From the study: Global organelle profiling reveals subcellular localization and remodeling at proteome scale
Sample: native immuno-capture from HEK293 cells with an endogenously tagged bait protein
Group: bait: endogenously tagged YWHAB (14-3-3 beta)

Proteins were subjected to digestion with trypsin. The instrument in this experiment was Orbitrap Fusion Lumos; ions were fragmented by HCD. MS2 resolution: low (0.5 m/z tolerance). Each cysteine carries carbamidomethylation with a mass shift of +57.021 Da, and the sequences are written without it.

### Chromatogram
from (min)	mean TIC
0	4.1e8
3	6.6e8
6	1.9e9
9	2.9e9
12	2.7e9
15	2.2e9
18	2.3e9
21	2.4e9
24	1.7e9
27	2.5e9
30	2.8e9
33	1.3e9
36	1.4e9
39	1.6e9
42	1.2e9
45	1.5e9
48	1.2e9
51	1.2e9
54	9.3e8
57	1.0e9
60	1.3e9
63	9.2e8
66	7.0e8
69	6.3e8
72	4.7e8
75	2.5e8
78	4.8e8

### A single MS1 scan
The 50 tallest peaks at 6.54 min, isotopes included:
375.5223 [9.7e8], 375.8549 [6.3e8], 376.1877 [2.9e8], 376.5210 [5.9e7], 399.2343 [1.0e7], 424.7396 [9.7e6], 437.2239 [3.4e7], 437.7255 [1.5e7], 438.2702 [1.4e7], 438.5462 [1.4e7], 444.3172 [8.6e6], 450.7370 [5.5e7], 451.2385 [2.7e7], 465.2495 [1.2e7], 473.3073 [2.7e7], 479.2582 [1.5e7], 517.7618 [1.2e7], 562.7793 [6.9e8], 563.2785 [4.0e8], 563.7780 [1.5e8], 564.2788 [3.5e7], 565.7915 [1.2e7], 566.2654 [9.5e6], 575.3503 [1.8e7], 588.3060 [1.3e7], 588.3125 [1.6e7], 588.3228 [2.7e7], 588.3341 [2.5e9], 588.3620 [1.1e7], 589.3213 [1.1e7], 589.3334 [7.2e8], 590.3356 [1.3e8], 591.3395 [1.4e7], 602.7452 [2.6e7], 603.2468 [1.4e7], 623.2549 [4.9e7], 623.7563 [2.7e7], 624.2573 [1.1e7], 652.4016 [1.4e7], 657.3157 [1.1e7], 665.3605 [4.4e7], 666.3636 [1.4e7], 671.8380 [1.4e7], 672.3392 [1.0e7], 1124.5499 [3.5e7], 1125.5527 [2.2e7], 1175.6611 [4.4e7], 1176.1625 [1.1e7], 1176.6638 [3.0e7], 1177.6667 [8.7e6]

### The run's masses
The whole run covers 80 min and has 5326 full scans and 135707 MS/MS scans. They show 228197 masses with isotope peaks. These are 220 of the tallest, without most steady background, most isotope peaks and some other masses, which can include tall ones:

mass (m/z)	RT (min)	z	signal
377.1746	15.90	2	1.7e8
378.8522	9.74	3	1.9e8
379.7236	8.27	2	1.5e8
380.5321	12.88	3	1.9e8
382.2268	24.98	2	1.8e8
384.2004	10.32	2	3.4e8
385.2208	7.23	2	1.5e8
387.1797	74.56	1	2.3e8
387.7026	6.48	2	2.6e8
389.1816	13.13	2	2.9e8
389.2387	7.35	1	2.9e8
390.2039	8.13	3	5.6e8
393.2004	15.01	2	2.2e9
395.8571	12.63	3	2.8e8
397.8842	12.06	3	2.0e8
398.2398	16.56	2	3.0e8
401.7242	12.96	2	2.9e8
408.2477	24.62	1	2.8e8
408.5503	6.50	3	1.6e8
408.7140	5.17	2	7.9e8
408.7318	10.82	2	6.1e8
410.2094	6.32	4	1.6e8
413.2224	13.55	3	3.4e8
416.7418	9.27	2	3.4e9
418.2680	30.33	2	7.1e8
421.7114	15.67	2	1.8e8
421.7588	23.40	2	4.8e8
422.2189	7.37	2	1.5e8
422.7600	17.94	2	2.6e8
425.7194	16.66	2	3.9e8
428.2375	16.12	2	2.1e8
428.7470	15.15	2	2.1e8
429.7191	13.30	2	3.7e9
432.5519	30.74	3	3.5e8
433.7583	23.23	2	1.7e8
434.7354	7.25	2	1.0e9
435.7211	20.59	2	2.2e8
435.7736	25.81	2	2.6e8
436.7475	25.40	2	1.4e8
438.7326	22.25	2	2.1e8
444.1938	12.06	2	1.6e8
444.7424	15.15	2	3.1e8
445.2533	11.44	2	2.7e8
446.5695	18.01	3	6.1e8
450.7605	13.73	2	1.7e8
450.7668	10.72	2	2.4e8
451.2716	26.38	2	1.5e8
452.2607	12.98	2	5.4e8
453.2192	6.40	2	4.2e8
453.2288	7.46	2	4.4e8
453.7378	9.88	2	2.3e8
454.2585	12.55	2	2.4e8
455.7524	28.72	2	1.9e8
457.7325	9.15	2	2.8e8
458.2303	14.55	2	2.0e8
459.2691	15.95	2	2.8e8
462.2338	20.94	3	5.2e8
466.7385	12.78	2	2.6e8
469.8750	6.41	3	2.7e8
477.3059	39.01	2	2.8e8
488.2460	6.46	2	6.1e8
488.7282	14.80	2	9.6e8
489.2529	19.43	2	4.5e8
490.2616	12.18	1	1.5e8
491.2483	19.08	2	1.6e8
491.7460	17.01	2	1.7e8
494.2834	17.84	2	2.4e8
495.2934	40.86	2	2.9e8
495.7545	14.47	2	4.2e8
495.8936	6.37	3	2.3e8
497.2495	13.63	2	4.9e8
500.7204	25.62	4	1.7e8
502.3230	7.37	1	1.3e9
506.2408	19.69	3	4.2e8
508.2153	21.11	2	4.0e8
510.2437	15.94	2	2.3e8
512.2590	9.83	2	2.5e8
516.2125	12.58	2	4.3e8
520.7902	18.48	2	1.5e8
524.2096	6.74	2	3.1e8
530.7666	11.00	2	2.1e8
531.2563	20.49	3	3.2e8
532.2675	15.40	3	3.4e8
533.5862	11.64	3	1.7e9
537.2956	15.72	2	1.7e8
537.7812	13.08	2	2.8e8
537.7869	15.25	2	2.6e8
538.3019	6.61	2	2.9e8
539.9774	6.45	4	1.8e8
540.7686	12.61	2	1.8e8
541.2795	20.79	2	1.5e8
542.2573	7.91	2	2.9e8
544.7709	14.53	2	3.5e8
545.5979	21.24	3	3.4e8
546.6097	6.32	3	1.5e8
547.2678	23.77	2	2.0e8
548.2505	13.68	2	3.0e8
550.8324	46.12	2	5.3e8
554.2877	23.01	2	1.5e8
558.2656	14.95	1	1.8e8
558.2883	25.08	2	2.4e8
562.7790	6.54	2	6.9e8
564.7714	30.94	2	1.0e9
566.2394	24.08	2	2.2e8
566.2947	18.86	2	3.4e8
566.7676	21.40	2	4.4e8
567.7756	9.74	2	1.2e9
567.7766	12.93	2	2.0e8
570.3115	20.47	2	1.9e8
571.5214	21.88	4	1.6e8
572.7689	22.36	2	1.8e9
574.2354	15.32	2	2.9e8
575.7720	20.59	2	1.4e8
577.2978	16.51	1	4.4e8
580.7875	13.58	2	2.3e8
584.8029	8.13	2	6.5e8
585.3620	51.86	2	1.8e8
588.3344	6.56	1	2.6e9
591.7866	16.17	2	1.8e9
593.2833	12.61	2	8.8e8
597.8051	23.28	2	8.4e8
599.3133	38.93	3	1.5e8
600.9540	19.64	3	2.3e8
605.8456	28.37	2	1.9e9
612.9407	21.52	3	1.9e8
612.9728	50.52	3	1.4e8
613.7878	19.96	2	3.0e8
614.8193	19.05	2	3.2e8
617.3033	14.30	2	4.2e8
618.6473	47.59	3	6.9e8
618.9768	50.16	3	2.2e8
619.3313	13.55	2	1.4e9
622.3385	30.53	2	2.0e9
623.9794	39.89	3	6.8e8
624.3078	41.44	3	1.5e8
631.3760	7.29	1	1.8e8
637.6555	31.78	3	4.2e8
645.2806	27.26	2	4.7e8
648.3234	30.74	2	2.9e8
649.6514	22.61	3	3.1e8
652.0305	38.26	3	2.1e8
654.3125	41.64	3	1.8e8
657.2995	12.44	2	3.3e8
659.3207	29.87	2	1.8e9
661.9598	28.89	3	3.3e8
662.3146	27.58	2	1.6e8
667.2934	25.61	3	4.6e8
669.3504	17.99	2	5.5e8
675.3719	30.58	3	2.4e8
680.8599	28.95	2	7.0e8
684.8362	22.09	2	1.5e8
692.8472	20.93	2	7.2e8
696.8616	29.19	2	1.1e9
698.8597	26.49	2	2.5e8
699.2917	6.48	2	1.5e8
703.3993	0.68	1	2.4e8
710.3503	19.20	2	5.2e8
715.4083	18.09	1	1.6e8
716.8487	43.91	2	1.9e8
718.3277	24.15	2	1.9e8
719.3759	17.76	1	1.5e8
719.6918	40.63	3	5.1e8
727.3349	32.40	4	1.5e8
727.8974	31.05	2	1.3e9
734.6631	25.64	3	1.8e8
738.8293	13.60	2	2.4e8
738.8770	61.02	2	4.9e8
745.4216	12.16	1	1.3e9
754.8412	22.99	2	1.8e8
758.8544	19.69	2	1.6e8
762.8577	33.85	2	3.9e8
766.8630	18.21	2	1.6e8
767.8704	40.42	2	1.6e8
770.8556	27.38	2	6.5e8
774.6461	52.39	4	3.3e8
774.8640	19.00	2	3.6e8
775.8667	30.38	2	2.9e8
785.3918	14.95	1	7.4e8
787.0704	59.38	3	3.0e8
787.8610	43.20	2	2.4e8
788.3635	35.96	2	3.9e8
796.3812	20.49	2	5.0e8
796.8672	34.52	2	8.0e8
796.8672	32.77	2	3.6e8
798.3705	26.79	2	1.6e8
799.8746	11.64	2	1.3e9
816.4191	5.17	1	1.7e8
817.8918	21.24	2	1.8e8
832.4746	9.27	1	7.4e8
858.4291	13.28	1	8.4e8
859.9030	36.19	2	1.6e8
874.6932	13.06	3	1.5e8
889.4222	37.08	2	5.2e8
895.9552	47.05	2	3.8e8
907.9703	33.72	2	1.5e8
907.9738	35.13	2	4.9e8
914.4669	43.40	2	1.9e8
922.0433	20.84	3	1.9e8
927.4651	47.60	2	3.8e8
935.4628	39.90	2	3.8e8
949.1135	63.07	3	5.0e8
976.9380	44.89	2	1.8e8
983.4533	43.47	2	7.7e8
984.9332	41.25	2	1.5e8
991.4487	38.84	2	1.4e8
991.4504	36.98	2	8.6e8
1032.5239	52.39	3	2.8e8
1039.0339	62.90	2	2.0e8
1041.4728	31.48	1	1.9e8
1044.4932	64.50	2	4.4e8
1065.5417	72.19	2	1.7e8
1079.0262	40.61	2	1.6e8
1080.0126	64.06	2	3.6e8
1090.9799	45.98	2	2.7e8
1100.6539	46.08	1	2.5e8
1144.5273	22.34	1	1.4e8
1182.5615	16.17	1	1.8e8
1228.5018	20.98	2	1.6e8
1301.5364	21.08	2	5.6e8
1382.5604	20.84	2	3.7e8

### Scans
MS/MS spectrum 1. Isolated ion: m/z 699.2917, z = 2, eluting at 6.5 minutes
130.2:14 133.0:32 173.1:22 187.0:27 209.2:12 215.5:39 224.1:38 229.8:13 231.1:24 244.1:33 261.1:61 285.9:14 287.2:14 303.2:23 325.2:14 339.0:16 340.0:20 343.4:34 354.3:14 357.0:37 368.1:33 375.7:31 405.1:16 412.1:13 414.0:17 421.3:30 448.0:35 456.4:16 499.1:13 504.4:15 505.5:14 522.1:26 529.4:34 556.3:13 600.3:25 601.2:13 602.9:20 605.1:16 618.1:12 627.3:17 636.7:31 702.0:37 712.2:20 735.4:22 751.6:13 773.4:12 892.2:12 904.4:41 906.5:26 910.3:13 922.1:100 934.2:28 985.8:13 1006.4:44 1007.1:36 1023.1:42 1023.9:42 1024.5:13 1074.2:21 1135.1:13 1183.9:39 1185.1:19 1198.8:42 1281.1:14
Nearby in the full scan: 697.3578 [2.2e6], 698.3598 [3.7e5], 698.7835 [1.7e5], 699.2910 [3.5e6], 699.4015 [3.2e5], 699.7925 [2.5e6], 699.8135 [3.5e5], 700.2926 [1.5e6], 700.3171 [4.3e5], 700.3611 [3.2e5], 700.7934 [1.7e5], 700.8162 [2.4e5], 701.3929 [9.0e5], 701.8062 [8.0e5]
Fragment matches: [(261.1, "y2 +NK"), (421.3, "y3 +C"), (636.7, "y5 +NT"), (1183.9, "y10"), (215.5, "b2 +VD"), (504.4, "y4-H2O"), (529.4, "b5-H2O"), (1185.1, "y10 13C")]
Peptide candidates:
1) VDCTANTNTCNK (0.99)
From: Protein disulfide-isomerase A3 (PDIA3, P30101)

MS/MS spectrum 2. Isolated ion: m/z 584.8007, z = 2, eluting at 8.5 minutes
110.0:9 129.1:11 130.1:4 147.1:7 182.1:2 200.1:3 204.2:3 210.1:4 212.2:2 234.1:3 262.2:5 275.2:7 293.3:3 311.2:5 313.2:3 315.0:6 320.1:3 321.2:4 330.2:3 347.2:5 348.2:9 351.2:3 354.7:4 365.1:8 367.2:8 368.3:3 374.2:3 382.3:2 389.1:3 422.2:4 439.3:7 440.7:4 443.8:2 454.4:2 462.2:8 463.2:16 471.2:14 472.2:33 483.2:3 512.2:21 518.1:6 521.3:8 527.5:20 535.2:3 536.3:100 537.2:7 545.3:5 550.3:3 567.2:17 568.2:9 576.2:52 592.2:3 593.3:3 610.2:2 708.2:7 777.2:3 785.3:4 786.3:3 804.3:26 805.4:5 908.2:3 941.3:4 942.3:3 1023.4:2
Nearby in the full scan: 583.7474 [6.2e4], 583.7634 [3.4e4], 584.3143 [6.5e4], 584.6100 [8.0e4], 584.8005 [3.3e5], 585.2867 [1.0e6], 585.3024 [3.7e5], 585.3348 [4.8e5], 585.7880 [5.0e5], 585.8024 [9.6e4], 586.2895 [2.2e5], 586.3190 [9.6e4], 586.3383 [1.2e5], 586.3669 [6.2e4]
Fragment matches: [(147.1, "y1 +K"), (234.1, "y2 +S"), (321.2, "y3 +S"), (592.2, "y6 +TGI"), (804.3, "y8 +PD"), (941.3, "y9 +H"), (471.2, "y9++"), (365.1, "b3 +QVH"), (462.2, "b4 +P"), (129.1, "y1-H2O"), (210.1, "b2-H2O"), (347.2, "b3-H2O"), (348.2, "b3-NH3"), (200.1, "a2"), (576.2, "p-H2O++"), (110.0, "Imm-H"), (805.4, "y8 13C"), (942.3, "y9 13C")]
Peptide candidates:
1) QVHPDTGISSK (0.98)
From: Histone H2B type 3-B (H2BC26, Q8N257) (or a close relative)

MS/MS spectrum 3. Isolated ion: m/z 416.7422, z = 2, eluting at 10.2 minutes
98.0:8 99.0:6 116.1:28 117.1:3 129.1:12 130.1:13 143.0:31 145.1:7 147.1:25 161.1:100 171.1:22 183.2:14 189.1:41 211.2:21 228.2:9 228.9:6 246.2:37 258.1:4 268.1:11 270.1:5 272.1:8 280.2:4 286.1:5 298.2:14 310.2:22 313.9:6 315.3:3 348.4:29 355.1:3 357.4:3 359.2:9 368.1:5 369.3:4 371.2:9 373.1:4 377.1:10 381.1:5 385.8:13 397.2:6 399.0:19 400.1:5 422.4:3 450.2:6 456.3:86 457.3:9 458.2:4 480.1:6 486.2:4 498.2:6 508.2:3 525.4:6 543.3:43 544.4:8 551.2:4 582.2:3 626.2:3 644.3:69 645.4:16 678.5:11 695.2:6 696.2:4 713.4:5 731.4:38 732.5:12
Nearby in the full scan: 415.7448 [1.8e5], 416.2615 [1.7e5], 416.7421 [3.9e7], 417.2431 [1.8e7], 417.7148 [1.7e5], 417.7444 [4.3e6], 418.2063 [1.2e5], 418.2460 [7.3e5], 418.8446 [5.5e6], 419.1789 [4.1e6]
Fragment matches: [(147.1, "y1 +K"), (246.2, "y2 +V"), (359.2, "y3 +I"), (456.3, "y4 +P"), (543.3, "y5 +S"), (644.3, "y6 +T"), (731.4, "y7 +S"), (189.1, "b2 +TS"), (377.1, "b4 +TS"), (129.1, "y1-H2O"), (130.1, "y1-NH3"), (228.2, "y2-H2O"), (525.4, "y5-H2O"), (713.4, "y7-H2O"), (171.1, "b2-H2O"), (161.1, "a2"), (457.3, "y4 13C"), (544.4, "y5 13C"), (645.4, "y6 13C"), (732.5, "y7 13C")]
Peptide candidates:
1) TSTSPIVK (0.99)

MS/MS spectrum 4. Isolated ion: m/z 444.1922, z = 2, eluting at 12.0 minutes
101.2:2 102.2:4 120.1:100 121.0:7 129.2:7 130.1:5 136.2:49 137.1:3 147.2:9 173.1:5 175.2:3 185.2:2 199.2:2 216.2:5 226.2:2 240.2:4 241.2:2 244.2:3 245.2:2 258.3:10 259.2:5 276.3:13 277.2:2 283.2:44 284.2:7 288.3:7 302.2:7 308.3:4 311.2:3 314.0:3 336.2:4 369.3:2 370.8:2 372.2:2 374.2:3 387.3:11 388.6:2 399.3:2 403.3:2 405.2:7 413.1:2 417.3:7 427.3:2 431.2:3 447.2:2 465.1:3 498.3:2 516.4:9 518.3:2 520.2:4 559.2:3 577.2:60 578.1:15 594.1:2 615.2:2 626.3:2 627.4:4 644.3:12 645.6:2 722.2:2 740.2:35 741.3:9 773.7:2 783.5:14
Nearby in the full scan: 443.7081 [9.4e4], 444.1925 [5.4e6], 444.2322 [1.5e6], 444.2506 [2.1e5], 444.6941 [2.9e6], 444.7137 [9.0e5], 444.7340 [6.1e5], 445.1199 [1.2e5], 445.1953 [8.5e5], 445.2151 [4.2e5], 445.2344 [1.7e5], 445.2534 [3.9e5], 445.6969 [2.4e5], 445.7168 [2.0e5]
Fragment matches: [(147.2, "y1 +K"), (276.3, "y2 +E"), (405.2, "y3 +E"), (520.2, "y4 +D"), (577.2, "y5 +G"), (740.2, "y6 +Y"), (370.8, "y6++"), (311.2, "b2 +FY"), (741.3, "b6"), (129.2, "y1-H2O"), (258.3, "y2-H2O"), (387.3, "y3-H2O"), (283.2, "a2"), (136.2, "Imm-Y"), (578.1, "y5 13C")]
Peptide candidates:
1) FYGDEEK (0.99)
From: Calreticulin (CALR, P27797)

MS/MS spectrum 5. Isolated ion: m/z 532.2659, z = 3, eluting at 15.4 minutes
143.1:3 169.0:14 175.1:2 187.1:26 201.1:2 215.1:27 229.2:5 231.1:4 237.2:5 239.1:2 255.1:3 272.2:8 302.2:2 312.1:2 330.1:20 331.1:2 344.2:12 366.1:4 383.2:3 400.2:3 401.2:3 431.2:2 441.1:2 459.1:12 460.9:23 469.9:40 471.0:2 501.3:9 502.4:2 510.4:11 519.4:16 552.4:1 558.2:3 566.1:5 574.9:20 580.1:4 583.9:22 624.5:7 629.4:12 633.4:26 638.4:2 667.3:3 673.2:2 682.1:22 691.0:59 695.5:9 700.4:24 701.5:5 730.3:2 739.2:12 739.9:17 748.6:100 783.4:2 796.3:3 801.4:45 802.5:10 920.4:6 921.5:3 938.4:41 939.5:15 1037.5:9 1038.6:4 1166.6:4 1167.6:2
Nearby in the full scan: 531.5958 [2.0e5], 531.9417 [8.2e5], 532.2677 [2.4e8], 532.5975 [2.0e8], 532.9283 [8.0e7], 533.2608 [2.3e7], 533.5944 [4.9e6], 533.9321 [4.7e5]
Fragment matches: [(175.1, "y1 +R"), (272.2, "y2 +P"), (400.2, "y3 +Q"), (501.3, "y4 +T"), (629.4, "y5 +Q"), (700.4, "y6 +A"), (801.4, "y7 +T"), (938.4, "y8 +H"), (469.9, "y8++"), (1037.5, "y9 +V"), (519.4, "y9++"), (1166.6, "y10 +E"), (583.9, "y10++"), (633.4, "y11++ +V"), (691.0, "y12++ +D"), (748.6, "y13++ +D"), (215.1, "b2 +VD"), (330.1, "b3 +D"), (558.2, "b5 +VE"), (255.1, "y2-NH3"), (383.2, "y3-NH3"), (783.4, "y7-H2O"), (510.4, "y9-H2O++"), (574.9, "y10-H2O++"), (624.5, "y11-H2O++"), (682.1, "y12-H2O++"), (312.1, "b3-H2O"), (187.1, "a2"), (302.2, "a3"), (460.9, "y8-H2O++ or y12+++"), (502.4, "y4 13C"), (701.5, "y6 13C"), (802.5, "y7 13C"), (939.5, "y8 13C"), (1038.6, "y9 13C"), (1167.6, "y10 13C")]
Peptide candidates:
1) VDDVEVHTAQTQPR (0.99)

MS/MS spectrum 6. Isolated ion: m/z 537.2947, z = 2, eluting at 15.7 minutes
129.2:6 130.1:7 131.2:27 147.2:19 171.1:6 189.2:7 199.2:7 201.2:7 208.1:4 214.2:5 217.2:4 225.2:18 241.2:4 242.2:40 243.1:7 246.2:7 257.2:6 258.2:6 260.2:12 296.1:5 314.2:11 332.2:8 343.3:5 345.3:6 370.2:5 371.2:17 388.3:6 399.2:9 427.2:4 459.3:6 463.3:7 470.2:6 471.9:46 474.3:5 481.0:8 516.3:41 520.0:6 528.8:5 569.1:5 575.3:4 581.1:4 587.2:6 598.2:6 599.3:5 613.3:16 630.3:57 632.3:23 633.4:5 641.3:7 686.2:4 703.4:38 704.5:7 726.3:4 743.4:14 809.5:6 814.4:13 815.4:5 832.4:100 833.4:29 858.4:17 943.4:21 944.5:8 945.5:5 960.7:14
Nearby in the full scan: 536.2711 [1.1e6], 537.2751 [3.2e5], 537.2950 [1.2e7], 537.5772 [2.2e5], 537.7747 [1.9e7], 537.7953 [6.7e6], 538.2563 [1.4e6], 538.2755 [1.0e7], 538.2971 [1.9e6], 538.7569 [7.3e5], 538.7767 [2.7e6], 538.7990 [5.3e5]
Fragment matches: [(147.2, "y1 +K"), (246.2, "y2 +V"), (345.3, "y3 +V"), (474.3, "y4 +E"), (575.3, "y5 +T"), (632.3, "y6 +G"), (703.4, "y7 +A"), (832.4, "y8 +E"), (242.2, "b2 +IQ"), (371.2, "b3 +E"), (129.2, "y1-H2O"), (130.1, "y1-NH3"), (943.4, "y9-NH3"), (471.9, "y9-H2O++"), (225.2, "b2-NH3"), (214.2, "a2"), (633.4, "y6 13C"), (704.5, "y7 13C"), (833.4, "y8 13C"), (944.5, "y9-NH3 13C")]
Peptide candidates:
1) IQEAGTEVVK (0.99)
From: Malate dehydrogenase, mitochondrial (MDH2, P40926)

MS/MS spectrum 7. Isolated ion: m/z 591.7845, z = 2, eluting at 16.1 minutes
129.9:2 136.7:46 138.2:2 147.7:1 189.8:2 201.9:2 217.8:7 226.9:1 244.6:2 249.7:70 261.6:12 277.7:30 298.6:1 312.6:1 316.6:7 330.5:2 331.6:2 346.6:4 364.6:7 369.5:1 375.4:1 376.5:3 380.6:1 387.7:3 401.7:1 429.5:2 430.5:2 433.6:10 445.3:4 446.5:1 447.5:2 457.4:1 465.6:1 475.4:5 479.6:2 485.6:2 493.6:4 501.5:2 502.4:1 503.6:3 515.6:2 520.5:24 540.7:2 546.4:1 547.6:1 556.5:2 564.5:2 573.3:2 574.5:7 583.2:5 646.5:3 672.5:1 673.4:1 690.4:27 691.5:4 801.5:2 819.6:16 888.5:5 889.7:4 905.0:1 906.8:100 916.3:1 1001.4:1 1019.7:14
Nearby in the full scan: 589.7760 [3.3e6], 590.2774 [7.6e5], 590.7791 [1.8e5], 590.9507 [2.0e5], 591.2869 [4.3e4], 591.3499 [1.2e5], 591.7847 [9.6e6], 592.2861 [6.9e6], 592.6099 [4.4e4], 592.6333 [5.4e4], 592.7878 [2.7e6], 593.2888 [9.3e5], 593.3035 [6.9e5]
Fragment matches: [(261.6, "y2 +NK"), (376.5, "y3 +D"), (433.6, "y4 +G"), (520.5, "y5 +S"), (690.4, "y7 +VA"), (819.6, "y8 +E"), (906.8, "y9 +S"), (1019.7, "y10 +L"), (364.6, "b3 +YLS"), (493.6, "b4 +E"), (503.6, "y5-NH3"), (346.6, "b3-H2O"), (475.4, "b4-H2O"), (564.5, "a5"), (583.2, "p-H2O++"), (691.5, "y7 13C")]
Peptide candidates:
1) YLSEVASGDNK (0.99)
From: 14-3-3 protein beta/alpha (YWHAB, P31946)

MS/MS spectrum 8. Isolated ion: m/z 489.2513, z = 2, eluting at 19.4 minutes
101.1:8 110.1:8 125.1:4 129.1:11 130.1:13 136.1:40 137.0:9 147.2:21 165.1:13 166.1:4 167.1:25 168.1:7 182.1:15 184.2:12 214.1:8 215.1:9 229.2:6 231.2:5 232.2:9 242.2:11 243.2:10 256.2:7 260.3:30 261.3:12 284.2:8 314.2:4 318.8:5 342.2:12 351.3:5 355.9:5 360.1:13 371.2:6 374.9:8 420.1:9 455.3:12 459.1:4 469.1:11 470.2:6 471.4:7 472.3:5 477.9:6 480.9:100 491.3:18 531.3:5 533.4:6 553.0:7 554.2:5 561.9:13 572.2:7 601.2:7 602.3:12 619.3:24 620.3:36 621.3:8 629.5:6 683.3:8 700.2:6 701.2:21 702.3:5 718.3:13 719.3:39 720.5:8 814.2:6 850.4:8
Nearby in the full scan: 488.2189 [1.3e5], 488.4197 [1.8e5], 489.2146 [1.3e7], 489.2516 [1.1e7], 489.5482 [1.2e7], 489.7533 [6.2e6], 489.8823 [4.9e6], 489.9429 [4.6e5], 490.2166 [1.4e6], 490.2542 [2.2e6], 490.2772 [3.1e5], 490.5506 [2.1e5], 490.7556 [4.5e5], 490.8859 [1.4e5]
Fragment matches: [(147.2, "y1 +K"), (260.3, "y2 +L"), (619.3, "y5 +ETE"), (129.1, "y1-H2O"), (130.1, "y1-NH3"), (371.2, "y3-H2O"), (602.3, "y5-NH3"), (342.2, "b3-NH3"), (572.2, "b5-NH3"), (814.2, "b7-NH3"), (101.1, "a1"), (232.2, "a2"), (242.2, "b2-H2O or y2-H2O"), (701.2, "b6-NH3 or y6-NH3"), (718.3, "b6 or y6")]
Peptide candidates:
1) QMVETELK (0.95)
From: 14-3-3 protein epsilon (YWHAE, P62258)

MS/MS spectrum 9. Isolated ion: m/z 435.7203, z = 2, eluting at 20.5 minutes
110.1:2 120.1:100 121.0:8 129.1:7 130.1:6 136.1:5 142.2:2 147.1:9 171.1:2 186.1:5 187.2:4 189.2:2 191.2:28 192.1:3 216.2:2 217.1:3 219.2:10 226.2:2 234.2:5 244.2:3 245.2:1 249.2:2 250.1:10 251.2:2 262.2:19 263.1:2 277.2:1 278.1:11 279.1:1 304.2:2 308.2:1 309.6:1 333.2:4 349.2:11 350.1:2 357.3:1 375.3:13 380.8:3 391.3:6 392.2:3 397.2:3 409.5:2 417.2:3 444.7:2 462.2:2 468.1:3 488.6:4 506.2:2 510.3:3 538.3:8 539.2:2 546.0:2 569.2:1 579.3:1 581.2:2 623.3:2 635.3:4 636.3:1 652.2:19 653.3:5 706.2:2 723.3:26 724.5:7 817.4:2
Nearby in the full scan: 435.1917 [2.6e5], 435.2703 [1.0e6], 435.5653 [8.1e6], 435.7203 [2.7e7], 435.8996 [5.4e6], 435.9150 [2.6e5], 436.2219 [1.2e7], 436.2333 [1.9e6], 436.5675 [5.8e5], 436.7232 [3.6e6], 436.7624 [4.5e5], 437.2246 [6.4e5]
Fragment matches: [(147.1, "y1 +K"), (262.2, "y2 +D"), (375.3, "y3 +I"), (538.3, "y4 +Y"), (652.2, "y5 +N"), (723.3, "y6 +A"), (219.2, "b2 +FA"), (333.2, "b3 +N"), (129.1, "y1-H2O"), (244.2, "y2-H2O"), (635.3, "y5-NH3"), (191.2, "a2"), (136.1, "Imm-Y"), (539.2, "y4 13C"), (636.3, "y5-NH3 13C"), (653.3, "y5 13C")]
Peptide candidates:
1) FANYIDK (0.99)
From: Vimentin (VIM, P08670)

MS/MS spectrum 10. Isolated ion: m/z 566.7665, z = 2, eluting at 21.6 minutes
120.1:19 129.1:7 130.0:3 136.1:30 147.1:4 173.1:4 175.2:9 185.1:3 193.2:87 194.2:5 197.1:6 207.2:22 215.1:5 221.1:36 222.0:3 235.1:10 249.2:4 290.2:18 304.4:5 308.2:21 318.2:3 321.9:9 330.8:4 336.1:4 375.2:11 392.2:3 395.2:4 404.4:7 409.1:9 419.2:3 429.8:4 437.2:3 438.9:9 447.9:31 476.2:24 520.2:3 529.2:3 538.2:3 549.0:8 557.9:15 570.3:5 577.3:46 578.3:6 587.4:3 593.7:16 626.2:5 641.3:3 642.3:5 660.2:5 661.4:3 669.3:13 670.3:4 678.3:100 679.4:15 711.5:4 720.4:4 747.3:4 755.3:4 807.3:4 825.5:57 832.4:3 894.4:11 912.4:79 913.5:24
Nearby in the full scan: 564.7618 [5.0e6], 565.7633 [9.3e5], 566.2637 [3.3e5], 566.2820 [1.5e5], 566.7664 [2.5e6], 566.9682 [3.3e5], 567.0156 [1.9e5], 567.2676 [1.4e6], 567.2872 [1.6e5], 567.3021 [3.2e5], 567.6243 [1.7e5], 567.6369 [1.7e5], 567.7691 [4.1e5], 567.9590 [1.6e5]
Fragment matches: [(175.2, "y1 +R"), (375.2, "y3 +AE"), (476.2, "y4 +T"), (577.3, "y5 +T"), (678.3, "y6 +T"), (825.5, "y7 +F"), (912.4, "y8 +S"), (221.1, "b2 +GY"), (308.2, "b3 +S"), (894.4, "y8-H2O"), (447.9, "y8-H2O++"), (290.2, "b3-H2O"), (437.2, "b4-H2O"), (193.2, "a2"), (557.9, "p-H2O++"), (120.1, "Imm-F"), (136.1, "Imm-Y"), (578.3, "y5 13C"), (679.4, "y6 13C"), (913.5, "y8 13C")]
Peptide candidates:
1) GYSFTTTAER (0.99)
From: Actin, cytoplasmic 2 (ACTG1, P63261) (or a close relative)

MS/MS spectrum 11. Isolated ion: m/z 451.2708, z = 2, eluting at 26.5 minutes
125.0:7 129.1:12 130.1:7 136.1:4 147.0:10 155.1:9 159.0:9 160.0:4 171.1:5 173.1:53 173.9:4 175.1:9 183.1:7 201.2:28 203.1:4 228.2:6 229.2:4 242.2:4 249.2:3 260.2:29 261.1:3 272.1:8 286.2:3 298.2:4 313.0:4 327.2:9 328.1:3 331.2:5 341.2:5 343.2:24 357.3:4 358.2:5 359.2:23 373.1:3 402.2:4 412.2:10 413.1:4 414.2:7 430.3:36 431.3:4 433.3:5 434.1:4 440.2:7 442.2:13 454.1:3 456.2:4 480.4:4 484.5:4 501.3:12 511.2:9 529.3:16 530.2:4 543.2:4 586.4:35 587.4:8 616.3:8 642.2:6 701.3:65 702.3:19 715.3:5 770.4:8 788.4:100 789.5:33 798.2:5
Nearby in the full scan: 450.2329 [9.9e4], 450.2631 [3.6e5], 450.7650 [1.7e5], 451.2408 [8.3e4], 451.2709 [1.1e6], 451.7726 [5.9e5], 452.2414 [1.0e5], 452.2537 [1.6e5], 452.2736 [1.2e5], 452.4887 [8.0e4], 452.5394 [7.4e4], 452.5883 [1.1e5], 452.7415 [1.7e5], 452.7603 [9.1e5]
Fragment matches: [(147.0, "y1 +K"), (260.2, "y2 +L"), (359.2, "y3 +V"), (430.3, "y4 +A"), (529.3, "y5 +V"), (586.4, "y6 +G"), (701.3, "y7 +D"), (788.4, "y8 +S"), (201.2, "b2 +LS"), (373.1, "b4 +DG"), (543.2, "b6 +VA"), (642.2, "b7 +V"), (129.1, "y1-H2O"), (242.2, "y2-H2O"), (341.2, "y3-H2O"), (412.2, "y4-H2O"), (770.4, "y8-H2O"), (183.1, "b2-H2O"), (173.1, "a2"), (442.2, "p-H2O++"), (431.3, "y4 13C"), (530.2, "y5 13C"), (587.4, "y6 13C"), (702.3, "y7 13C"), (789.5, "y8 13C")]
Peptide candidates:
1) LSDGVAVLK (0.99)
From: 60 kDa heat shock protein, mitochondrial (HSPD1, P10809)

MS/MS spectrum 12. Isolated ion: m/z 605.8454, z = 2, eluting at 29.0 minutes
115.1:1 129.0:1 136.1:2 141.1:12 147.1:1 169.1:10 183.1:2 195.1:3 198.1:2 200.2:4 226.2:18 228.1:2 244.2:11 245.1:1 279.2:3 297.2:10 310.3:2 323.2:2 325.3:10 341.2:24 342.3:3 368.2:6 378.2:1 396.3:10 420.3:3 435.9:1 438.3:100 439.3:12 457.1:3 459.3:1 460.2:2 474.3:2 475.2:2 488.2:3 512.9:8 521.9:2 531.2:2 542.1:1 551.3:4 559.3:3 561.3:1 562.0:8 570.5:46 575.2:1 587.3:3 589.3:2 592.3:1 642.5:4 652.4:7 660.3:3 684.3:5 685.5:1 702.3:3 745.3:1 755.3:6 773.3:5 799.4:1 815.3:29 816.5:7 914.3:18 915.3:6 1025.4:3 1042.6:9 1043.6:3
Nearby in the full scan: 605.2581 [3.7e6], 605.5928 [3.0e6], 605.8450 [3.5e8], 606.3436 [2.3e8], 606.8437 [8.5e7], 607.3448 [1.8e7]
Fragment matches: [(244.2, "y2 +PK"), (341.2, "y3 +P"), (438.3, "y4 +P"), (551.3, "y5 +I"), (652.4, "y6 +T"), (815.3, "y7 +Y"), (914.3, "y8 +V"), (1042.6, "y9 +Q"), (521.9, "y9++"), (570.5, "y10++ +P"), (169.1, "b2 +AP"), (297.2, "b3 +Q"), (396.3, "b4 +V"), (559.3, "b5 +Y"), (660.3, "b6 +T"), (773.3, "b7 +I"), (226.2, "y2-H2O"), (420.3, "y4-H2O"), (279.2, "b3-H2O"), (141.1, "a2"), (368.2, "a4"), (136.1, "Imm-Y"), (439.3, "y4 13C"), (816.5, "y7 13C"), (915.3, "y8 13C"), (1043.6, "y9 13C")]
Peptide candidates:
1) APQVYTIPPPK (0.99)

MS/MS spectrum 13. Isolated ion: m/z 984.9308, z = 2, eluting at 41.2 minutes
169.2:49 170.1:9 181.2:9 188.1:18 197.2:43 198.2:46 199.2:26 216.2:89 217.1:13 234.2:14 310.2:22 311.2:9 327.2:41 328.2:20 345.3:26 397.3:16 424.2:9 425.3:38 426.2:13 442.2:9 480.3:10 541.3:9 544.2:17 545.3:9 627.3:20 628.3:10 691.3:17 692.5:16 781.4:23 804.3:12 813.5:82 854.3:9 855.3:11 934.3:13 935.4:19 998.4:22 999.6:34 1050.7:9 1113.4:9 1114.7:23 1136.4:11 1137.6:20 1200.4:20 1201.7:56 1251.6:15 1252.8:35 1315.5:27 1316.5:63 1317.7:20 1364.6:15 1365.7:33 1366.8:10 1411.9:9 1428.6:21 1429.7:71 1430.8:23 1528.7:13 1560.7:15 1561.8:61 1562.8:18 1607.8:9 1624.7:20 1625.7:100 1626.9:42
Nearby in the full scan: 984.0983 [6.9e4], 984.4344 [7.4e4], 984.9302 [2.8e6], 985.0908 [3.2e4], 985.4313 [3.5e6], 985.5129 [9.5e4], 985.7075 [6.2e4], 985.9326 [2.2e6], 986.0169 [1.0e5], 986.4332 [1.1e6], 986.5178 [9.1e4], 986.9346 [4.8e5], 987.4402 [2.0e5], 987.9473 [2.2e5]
Fragment matches: [(234.2, "y2 +SK"), (397.3, "y3 +Y"), (544.2, "y4 +M(+15.99)"), (691.3, "y5 +F"), (854.3, "y6 +Y"), (998.4, "y8 +GS"), (1113.4, "y9 +D"), (1200.4, "y10 +S"), (1315.5, "y11 +D"), (1428.6, "y12 +L"), (1624.7, "y14 +PV"), (216.2, "b2 +NT"), (345.3, "b3 +E"), (442.2, "b4 +P"), (541.3, "b5 +V"), (1607.8, "y14-NH3"), (198.2, "b2-H2O"), (327.2, "b3-H2O"), (424.2, "b4-H2O"), (425.3, "b4-NH3"), (188.1, "a2"), (426.2, "b4-NH3 13C")]
Peptide candidates:
1) NTEPVLDSDGSYFM(+15.99)YSK (0.99)

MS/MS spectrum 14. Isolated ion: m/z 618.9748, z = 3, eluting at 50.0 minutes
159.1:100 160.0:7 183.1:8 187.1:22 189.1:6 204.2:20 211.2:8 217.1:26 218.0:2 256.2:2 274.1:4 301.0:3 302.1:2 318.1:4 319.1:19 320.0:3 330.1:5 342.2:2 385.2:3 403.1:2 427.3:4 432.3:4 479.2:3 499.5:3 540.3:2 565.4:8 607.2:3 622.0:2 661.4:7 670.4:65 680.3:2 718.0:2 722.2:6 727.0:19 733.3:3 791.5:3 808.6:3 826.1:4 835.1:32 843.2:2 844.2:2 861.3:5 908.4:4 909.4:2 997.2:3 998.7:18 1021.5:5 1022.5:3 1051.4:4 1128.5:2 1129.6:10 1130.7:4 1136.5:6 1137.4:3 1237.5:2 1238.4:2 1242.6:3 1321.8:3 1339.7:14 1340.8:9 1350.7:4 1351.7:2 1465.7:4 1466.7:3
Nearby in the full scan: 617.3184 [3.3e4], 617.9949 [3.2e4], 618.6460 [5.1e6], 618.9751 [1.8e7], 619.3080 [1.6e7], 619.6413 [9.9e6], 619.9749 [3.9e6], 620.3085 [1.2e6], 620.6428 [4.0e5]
Fragment matches: [(204.2, "y2 +GK"), (319.1, "y3 +N(+0.98)"), (432.3, "y4 +L"), (217.1, "y4++"), (733.3, "y6 +DW"), (998.7, "y8 +HQ"), (1129.6, "y9 +M"), (565.4, "y9++"), (1242.6, "y10 +I"), (622.0, "y10++"), (1339.7, "y11 +P"), (670.4, "y11++"), (727.0, "y12++ +L"), (791.5, "y13++ +E"), (835.1, "y14++ +S"), (187.1, "b2 +SV"), (274.1, "b3 +S"), (403.1, "b4 +E"), (1237.5, "b11"), (256.2, "b3-H2O"), (385.2, "b4-H2O"), (159.1, "Imm-W"), (1130.7, "y9 13C"), (1238.4, "b11 13C"), (1340.8, "y11 13C")]
Peptide candidates:
1) SVSELPIMHQDWLN(+0.98)GK (0.99)

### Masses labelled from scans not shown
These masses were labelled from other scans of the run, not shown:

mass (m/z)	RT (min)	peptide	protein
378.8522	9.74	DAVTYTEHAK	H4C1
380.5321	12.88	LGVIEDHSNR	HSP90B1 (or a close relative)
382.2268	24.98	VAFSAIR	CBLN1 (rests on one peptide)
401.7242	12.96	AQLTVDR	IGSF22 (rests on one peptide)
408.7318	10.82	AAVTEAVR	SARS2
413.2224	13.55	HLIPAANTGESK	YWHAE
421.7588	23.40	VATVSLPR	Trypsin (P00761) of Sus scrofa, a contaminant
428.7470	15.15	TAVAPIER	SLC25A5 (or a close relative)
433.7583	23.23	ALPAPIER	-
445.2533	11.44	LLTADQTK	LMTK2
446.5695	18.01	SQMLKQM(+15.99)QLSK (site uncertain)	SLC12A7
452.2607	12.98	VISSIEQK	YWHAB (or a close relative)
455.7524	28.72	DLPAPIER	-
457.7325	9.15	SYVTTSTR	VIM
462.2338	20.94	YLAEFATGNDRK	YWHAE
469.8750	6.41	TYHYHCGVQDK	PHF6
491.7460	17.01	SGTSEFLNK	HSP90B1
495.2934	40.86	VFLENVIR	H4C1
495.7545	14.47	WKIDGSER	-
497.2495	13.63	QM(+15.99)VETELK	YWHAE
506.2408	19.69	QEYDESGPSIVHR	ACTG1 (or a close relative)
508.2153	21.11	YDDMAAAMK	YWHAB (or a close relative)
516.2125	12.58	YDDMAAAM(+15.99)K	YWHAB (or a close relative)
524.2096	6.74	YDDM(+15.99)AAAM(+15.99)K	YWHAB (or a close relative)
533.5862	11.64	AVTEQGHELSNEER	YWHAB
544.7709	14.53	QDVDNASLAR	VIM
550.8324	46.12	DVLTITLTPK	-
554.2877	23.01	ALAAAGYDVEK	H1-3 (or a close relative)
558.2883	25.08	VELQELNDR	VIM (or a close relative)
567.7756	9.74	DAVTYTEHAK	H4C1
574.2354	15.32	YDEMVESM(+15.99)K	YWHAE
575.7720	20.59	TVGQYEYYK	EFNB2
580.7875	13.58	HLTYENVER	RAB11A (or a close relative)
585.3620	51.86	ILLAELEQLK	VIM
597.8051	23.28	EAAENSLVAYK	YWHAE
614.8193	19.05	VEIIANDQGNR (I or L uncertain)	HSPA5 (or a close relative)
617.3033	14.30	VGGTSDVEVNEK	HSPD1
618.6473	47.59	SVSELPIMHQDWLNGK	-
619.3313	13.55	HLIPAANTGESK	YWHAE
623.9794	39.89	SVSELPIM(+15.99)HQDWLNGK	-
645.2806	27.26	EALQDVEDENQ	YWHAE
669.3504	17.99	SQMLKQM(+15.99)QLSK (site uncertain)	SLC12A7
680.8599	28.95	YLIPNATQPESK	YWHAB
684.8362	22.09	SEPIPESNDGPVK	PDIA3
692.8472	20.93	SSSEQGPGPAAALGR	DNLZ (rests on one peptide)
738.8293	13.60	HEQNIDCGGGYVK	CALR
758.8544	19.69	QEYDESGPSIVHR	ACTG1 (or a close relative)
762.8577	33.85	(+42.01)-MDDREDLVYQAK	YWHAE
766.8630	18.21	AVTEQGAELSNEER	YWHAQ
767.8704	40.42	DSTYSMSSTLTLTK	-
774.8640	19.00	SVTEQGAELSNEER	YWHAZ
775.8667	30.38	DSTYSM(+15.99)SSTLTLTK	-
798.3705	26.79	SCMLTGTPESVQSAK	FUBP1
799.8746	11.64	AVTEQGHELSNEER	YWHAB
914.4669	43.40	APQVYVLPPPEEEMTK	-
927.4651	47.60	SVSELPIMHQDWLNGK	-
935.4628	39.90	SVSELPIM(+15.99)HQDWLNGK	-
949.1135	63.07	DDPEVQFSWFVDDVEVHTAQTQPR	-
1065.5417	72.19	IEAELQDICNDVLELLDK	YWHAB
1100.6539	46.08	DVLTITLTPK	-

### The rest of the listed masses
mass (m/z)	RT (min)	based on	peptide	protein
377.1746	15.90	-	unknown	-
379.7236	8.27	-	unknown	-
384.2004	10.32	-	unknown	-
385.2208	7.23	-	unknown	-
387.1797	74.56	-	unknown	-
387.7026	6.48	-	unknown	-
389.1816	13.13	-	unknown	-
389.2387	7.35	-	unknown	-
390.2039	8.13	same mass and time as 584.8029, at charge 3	QVHPDTGISSK	H2BC26 (or a close relative)
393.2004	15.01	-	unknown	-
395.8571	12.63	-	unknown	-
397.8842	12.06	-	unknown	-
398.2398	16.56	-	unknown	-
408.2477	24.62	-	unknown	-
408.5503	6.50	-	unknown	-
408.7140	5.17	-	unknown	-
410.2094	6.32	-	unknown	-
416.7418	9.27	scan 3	TSTSPIVK	-
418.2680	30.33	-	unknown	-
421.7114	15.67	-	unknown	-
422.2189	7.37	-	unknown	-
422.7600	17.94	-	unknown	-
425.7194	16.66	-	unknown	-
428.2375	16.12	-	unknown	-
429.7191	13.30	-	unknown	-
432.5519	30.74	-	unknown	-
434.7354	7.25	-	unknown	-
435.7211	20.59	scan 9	FANYIDK	VIM
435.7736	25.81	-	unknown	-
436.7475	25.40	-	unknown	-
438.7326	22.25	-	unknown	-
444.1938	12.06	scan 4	FYGDEEK	CALR
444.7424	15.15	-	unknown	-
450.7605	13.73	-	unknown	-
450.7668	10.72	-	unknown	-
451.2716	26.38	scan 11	LSDGVAVLK	HSPD1
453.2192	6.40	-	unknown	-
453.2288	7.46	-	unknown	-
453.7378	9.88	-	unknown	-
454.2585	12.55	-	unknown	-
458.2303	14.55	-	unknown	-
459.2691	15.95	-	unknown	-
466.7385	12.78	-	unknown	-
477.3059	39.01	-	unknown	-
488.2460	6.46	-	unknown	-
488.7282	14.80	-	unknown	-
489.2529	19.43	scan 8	QMVETELK	YWHAE
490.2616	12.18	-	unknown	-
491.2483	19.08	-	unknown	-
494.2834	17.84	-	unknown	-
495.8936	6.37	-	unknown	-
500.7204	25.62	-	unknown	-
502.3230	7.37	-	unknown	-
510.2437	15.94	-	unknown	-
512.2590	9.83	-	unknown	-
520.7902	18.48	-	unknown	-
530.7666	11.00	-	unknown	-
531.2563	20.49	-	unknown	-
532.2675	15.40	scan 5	VDDVEVHTAQTQPR	-
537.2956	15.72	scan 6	IQEAGTEVVK	MDH2
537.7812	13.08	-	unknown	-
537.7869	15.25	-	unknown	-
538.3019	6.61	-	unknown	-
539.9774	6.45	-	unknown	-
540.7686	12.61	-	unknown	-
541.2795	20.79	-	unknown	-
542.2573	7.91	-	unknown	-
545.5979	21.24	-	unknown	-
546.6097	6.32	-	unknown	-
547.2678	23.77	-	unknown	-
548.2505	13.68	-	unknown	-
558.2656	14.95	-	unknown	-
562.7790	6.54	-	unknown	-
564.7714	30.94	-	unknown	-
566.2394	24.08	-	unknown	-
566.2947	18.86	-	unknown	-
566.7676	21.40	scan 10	GYSFTTTAER	ACTG1 (or a close relative)
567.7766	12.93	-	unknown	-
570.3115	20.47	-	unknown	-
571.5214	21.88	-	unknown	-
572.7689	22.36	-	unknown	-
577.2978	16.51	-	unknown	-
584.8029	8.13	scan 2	QVHPDTGISSK	H2BC26 (or a close relative)
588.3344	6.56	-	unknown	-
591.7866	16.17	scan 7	YLSEVASGDNK	YWHAB
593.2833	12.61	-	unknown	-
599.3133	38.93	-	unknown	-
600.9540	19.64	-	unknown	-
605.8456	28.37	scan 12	APQVYTIPPPK	-
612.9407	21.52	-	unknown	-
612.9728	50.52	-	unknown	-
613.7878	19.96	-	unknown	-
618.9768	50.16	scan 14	SVSELPIMHQDWLN(+0.98)GK	-
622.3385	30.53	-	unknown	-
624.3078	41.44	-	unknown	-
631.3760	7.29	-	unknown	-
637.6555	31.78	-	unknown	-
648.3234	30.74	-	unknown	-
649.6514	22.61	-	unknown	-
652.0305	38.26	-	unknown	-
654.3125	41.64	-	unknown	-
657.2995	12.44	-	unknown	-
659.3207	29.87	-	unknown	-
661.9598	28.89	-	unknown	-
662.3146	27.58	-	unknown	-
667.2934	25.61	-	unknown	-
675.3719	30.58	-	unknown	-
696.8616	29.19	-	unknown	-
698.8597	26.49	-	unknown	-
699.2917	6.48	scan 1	VDCTANTNTCNK	PDIA3
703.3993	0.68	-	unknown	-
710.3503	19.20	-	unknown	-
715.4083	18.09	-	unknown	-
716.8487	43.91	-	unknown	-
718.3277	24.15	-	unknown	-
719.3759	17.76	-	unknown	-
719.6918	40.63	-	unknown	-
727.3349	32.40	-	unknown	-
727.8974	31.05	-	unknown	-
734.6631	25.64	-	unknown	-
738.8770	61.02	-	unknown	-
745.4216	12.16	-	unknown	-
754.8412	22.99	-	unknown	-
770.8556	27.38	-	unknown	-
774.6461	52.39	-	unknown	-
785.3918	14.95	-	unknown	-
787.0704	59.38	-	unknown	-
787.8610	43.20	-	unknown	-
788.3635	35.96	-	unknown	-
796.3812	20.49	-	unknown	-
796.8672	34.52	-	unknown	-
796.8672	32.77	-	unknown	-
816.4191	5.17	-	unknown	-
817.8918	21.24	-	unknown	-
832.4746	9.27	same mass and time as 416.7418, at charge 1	TSTSPIVK	-
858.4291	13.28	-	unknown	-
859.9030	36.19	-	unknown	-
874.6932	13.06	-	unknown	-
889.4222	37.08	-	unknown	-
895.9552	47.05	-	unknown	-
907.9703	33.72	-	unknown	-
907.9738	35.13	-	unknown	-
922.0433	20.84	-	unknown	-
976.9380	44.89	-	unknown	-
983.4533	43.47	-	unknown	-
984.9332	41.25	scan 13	NTEPVLDSDGSYFM(+15.99)YSK	-
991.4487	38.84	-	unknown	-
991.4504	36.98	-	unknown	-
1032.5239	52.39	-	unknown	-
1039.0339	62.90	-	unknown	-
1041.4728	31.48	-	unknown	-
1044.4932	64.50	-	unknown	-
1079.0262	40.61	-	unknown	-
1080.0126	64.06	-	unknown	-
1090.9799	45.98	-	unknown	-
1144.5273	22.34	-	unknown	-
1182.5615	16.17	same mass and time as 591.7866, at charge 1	YLSEVASGDNK	YWHAB
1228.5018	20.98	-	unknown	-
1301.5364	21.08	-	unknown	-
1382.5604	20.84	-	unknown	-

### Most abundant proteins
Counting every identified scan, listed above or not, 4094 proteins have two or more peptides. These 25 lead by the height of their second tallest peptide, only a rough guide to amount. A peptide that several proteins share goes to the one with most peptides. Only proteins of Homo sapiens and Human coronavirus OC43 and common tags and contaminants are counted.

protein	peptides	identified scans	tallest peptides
14-3-3 protein beta/alpha (YWHAB, P31946)	30	95	1.8e9 1.7e9 9.7e8
14-3-3 protein epsilon (YWHAE, P62258)	37	195	1.4e9 8.4e8 5.2e8
Actin, cytoplasmic 2 (ACTG1, P63261)	51	221	9.9e8 4.4e8 4.2e8
60 kDa heat shock protein, mitochondrial (HSPD1, P10809)	42	181	4.2e8 2.9e8 1.5e8
Vimentin (VIM, P08670)	44	109	3.5e8 2.8e8 2.4e8
Histone H2AX (H2AX, P16104) (or a close relative)	10	19	3.7e8 2.7e8 1.1e8
Histone H4 (H4C1, P62805)	15	45	2.9e8 1.9e8 1.3e8
Endoplasmin (HSP90B1, P14625)	46	126	1.9e8 1.7e8 1.2e8
Calreticulin (CALR, P27797)	28	72	2.4e8 1.6e8 1.2e8
Protein disulfide-isomerase A3 (PDIA3, P30101)	31	66	1.5e8 1.5e8 1.2e8
Protein disulfide-isomerase (P4HB, P07237)	41	84	2.0e8 1.4e8 1.2e8
Protein disulfide-isomerase A4 (PDIA4, P13667)	37	85	1.6e8 1.3e8 6.4e7
ADP/ATP translocase 2 (SLC25A5, P05141)	28	62	2.1e8 1.3e8 1.2e8
14-3-3 protein zeta/delta (YWHAZ, P63104)	14	35	3.6e8 1.3e8 1.1e8
Endoplasmic reticulum chaperone BiP (HSPA5, P11021)	35	83	3.2e8 1.2e8 1.1e8
ATP-dependent RNA helicase DDX3X (DDX3X, O00571)	47	79	1.4e8 1.2e8 8.7e7
PHD finger protein 6 (PHF6, Q8IWS0)	24	54	2.7e8 1.2e8 7.5e7
Ras-related protein Rab-11A (RAB11A, P62491)	16	39	2.3e8 1.2e8 1.2e8
Malate dehydrogenase, mitochondrial (MDH2, P40926)	22	30	1.7e8 1.1e8 6.3e7
Histone H1.3 (H1-3, P16402)	5	8	1.5e8 1.1e8 6.9e7
Calnexin (CANX, P27824)	36	78	1.2e8 1.0e8 8.8e7
Stress-70 protein, mitochondrial (HSPA9, P38646)	31	58	1.4e8 1.0e8 1.0e8
14-3-3 protein theta (YWHAQ, P27348)	14	25	1.6e8 8.2e7 6.9e7
14-3-3 protein gamma (YWHAG, P61981)	15	24	9.2e7 7.6e7 7.4e7
Complement component 1 Q subcomponent-binding protein, mitochondrial (C1QBP, Q07021)	10	27	1.1e8 7.5e7 2.6e7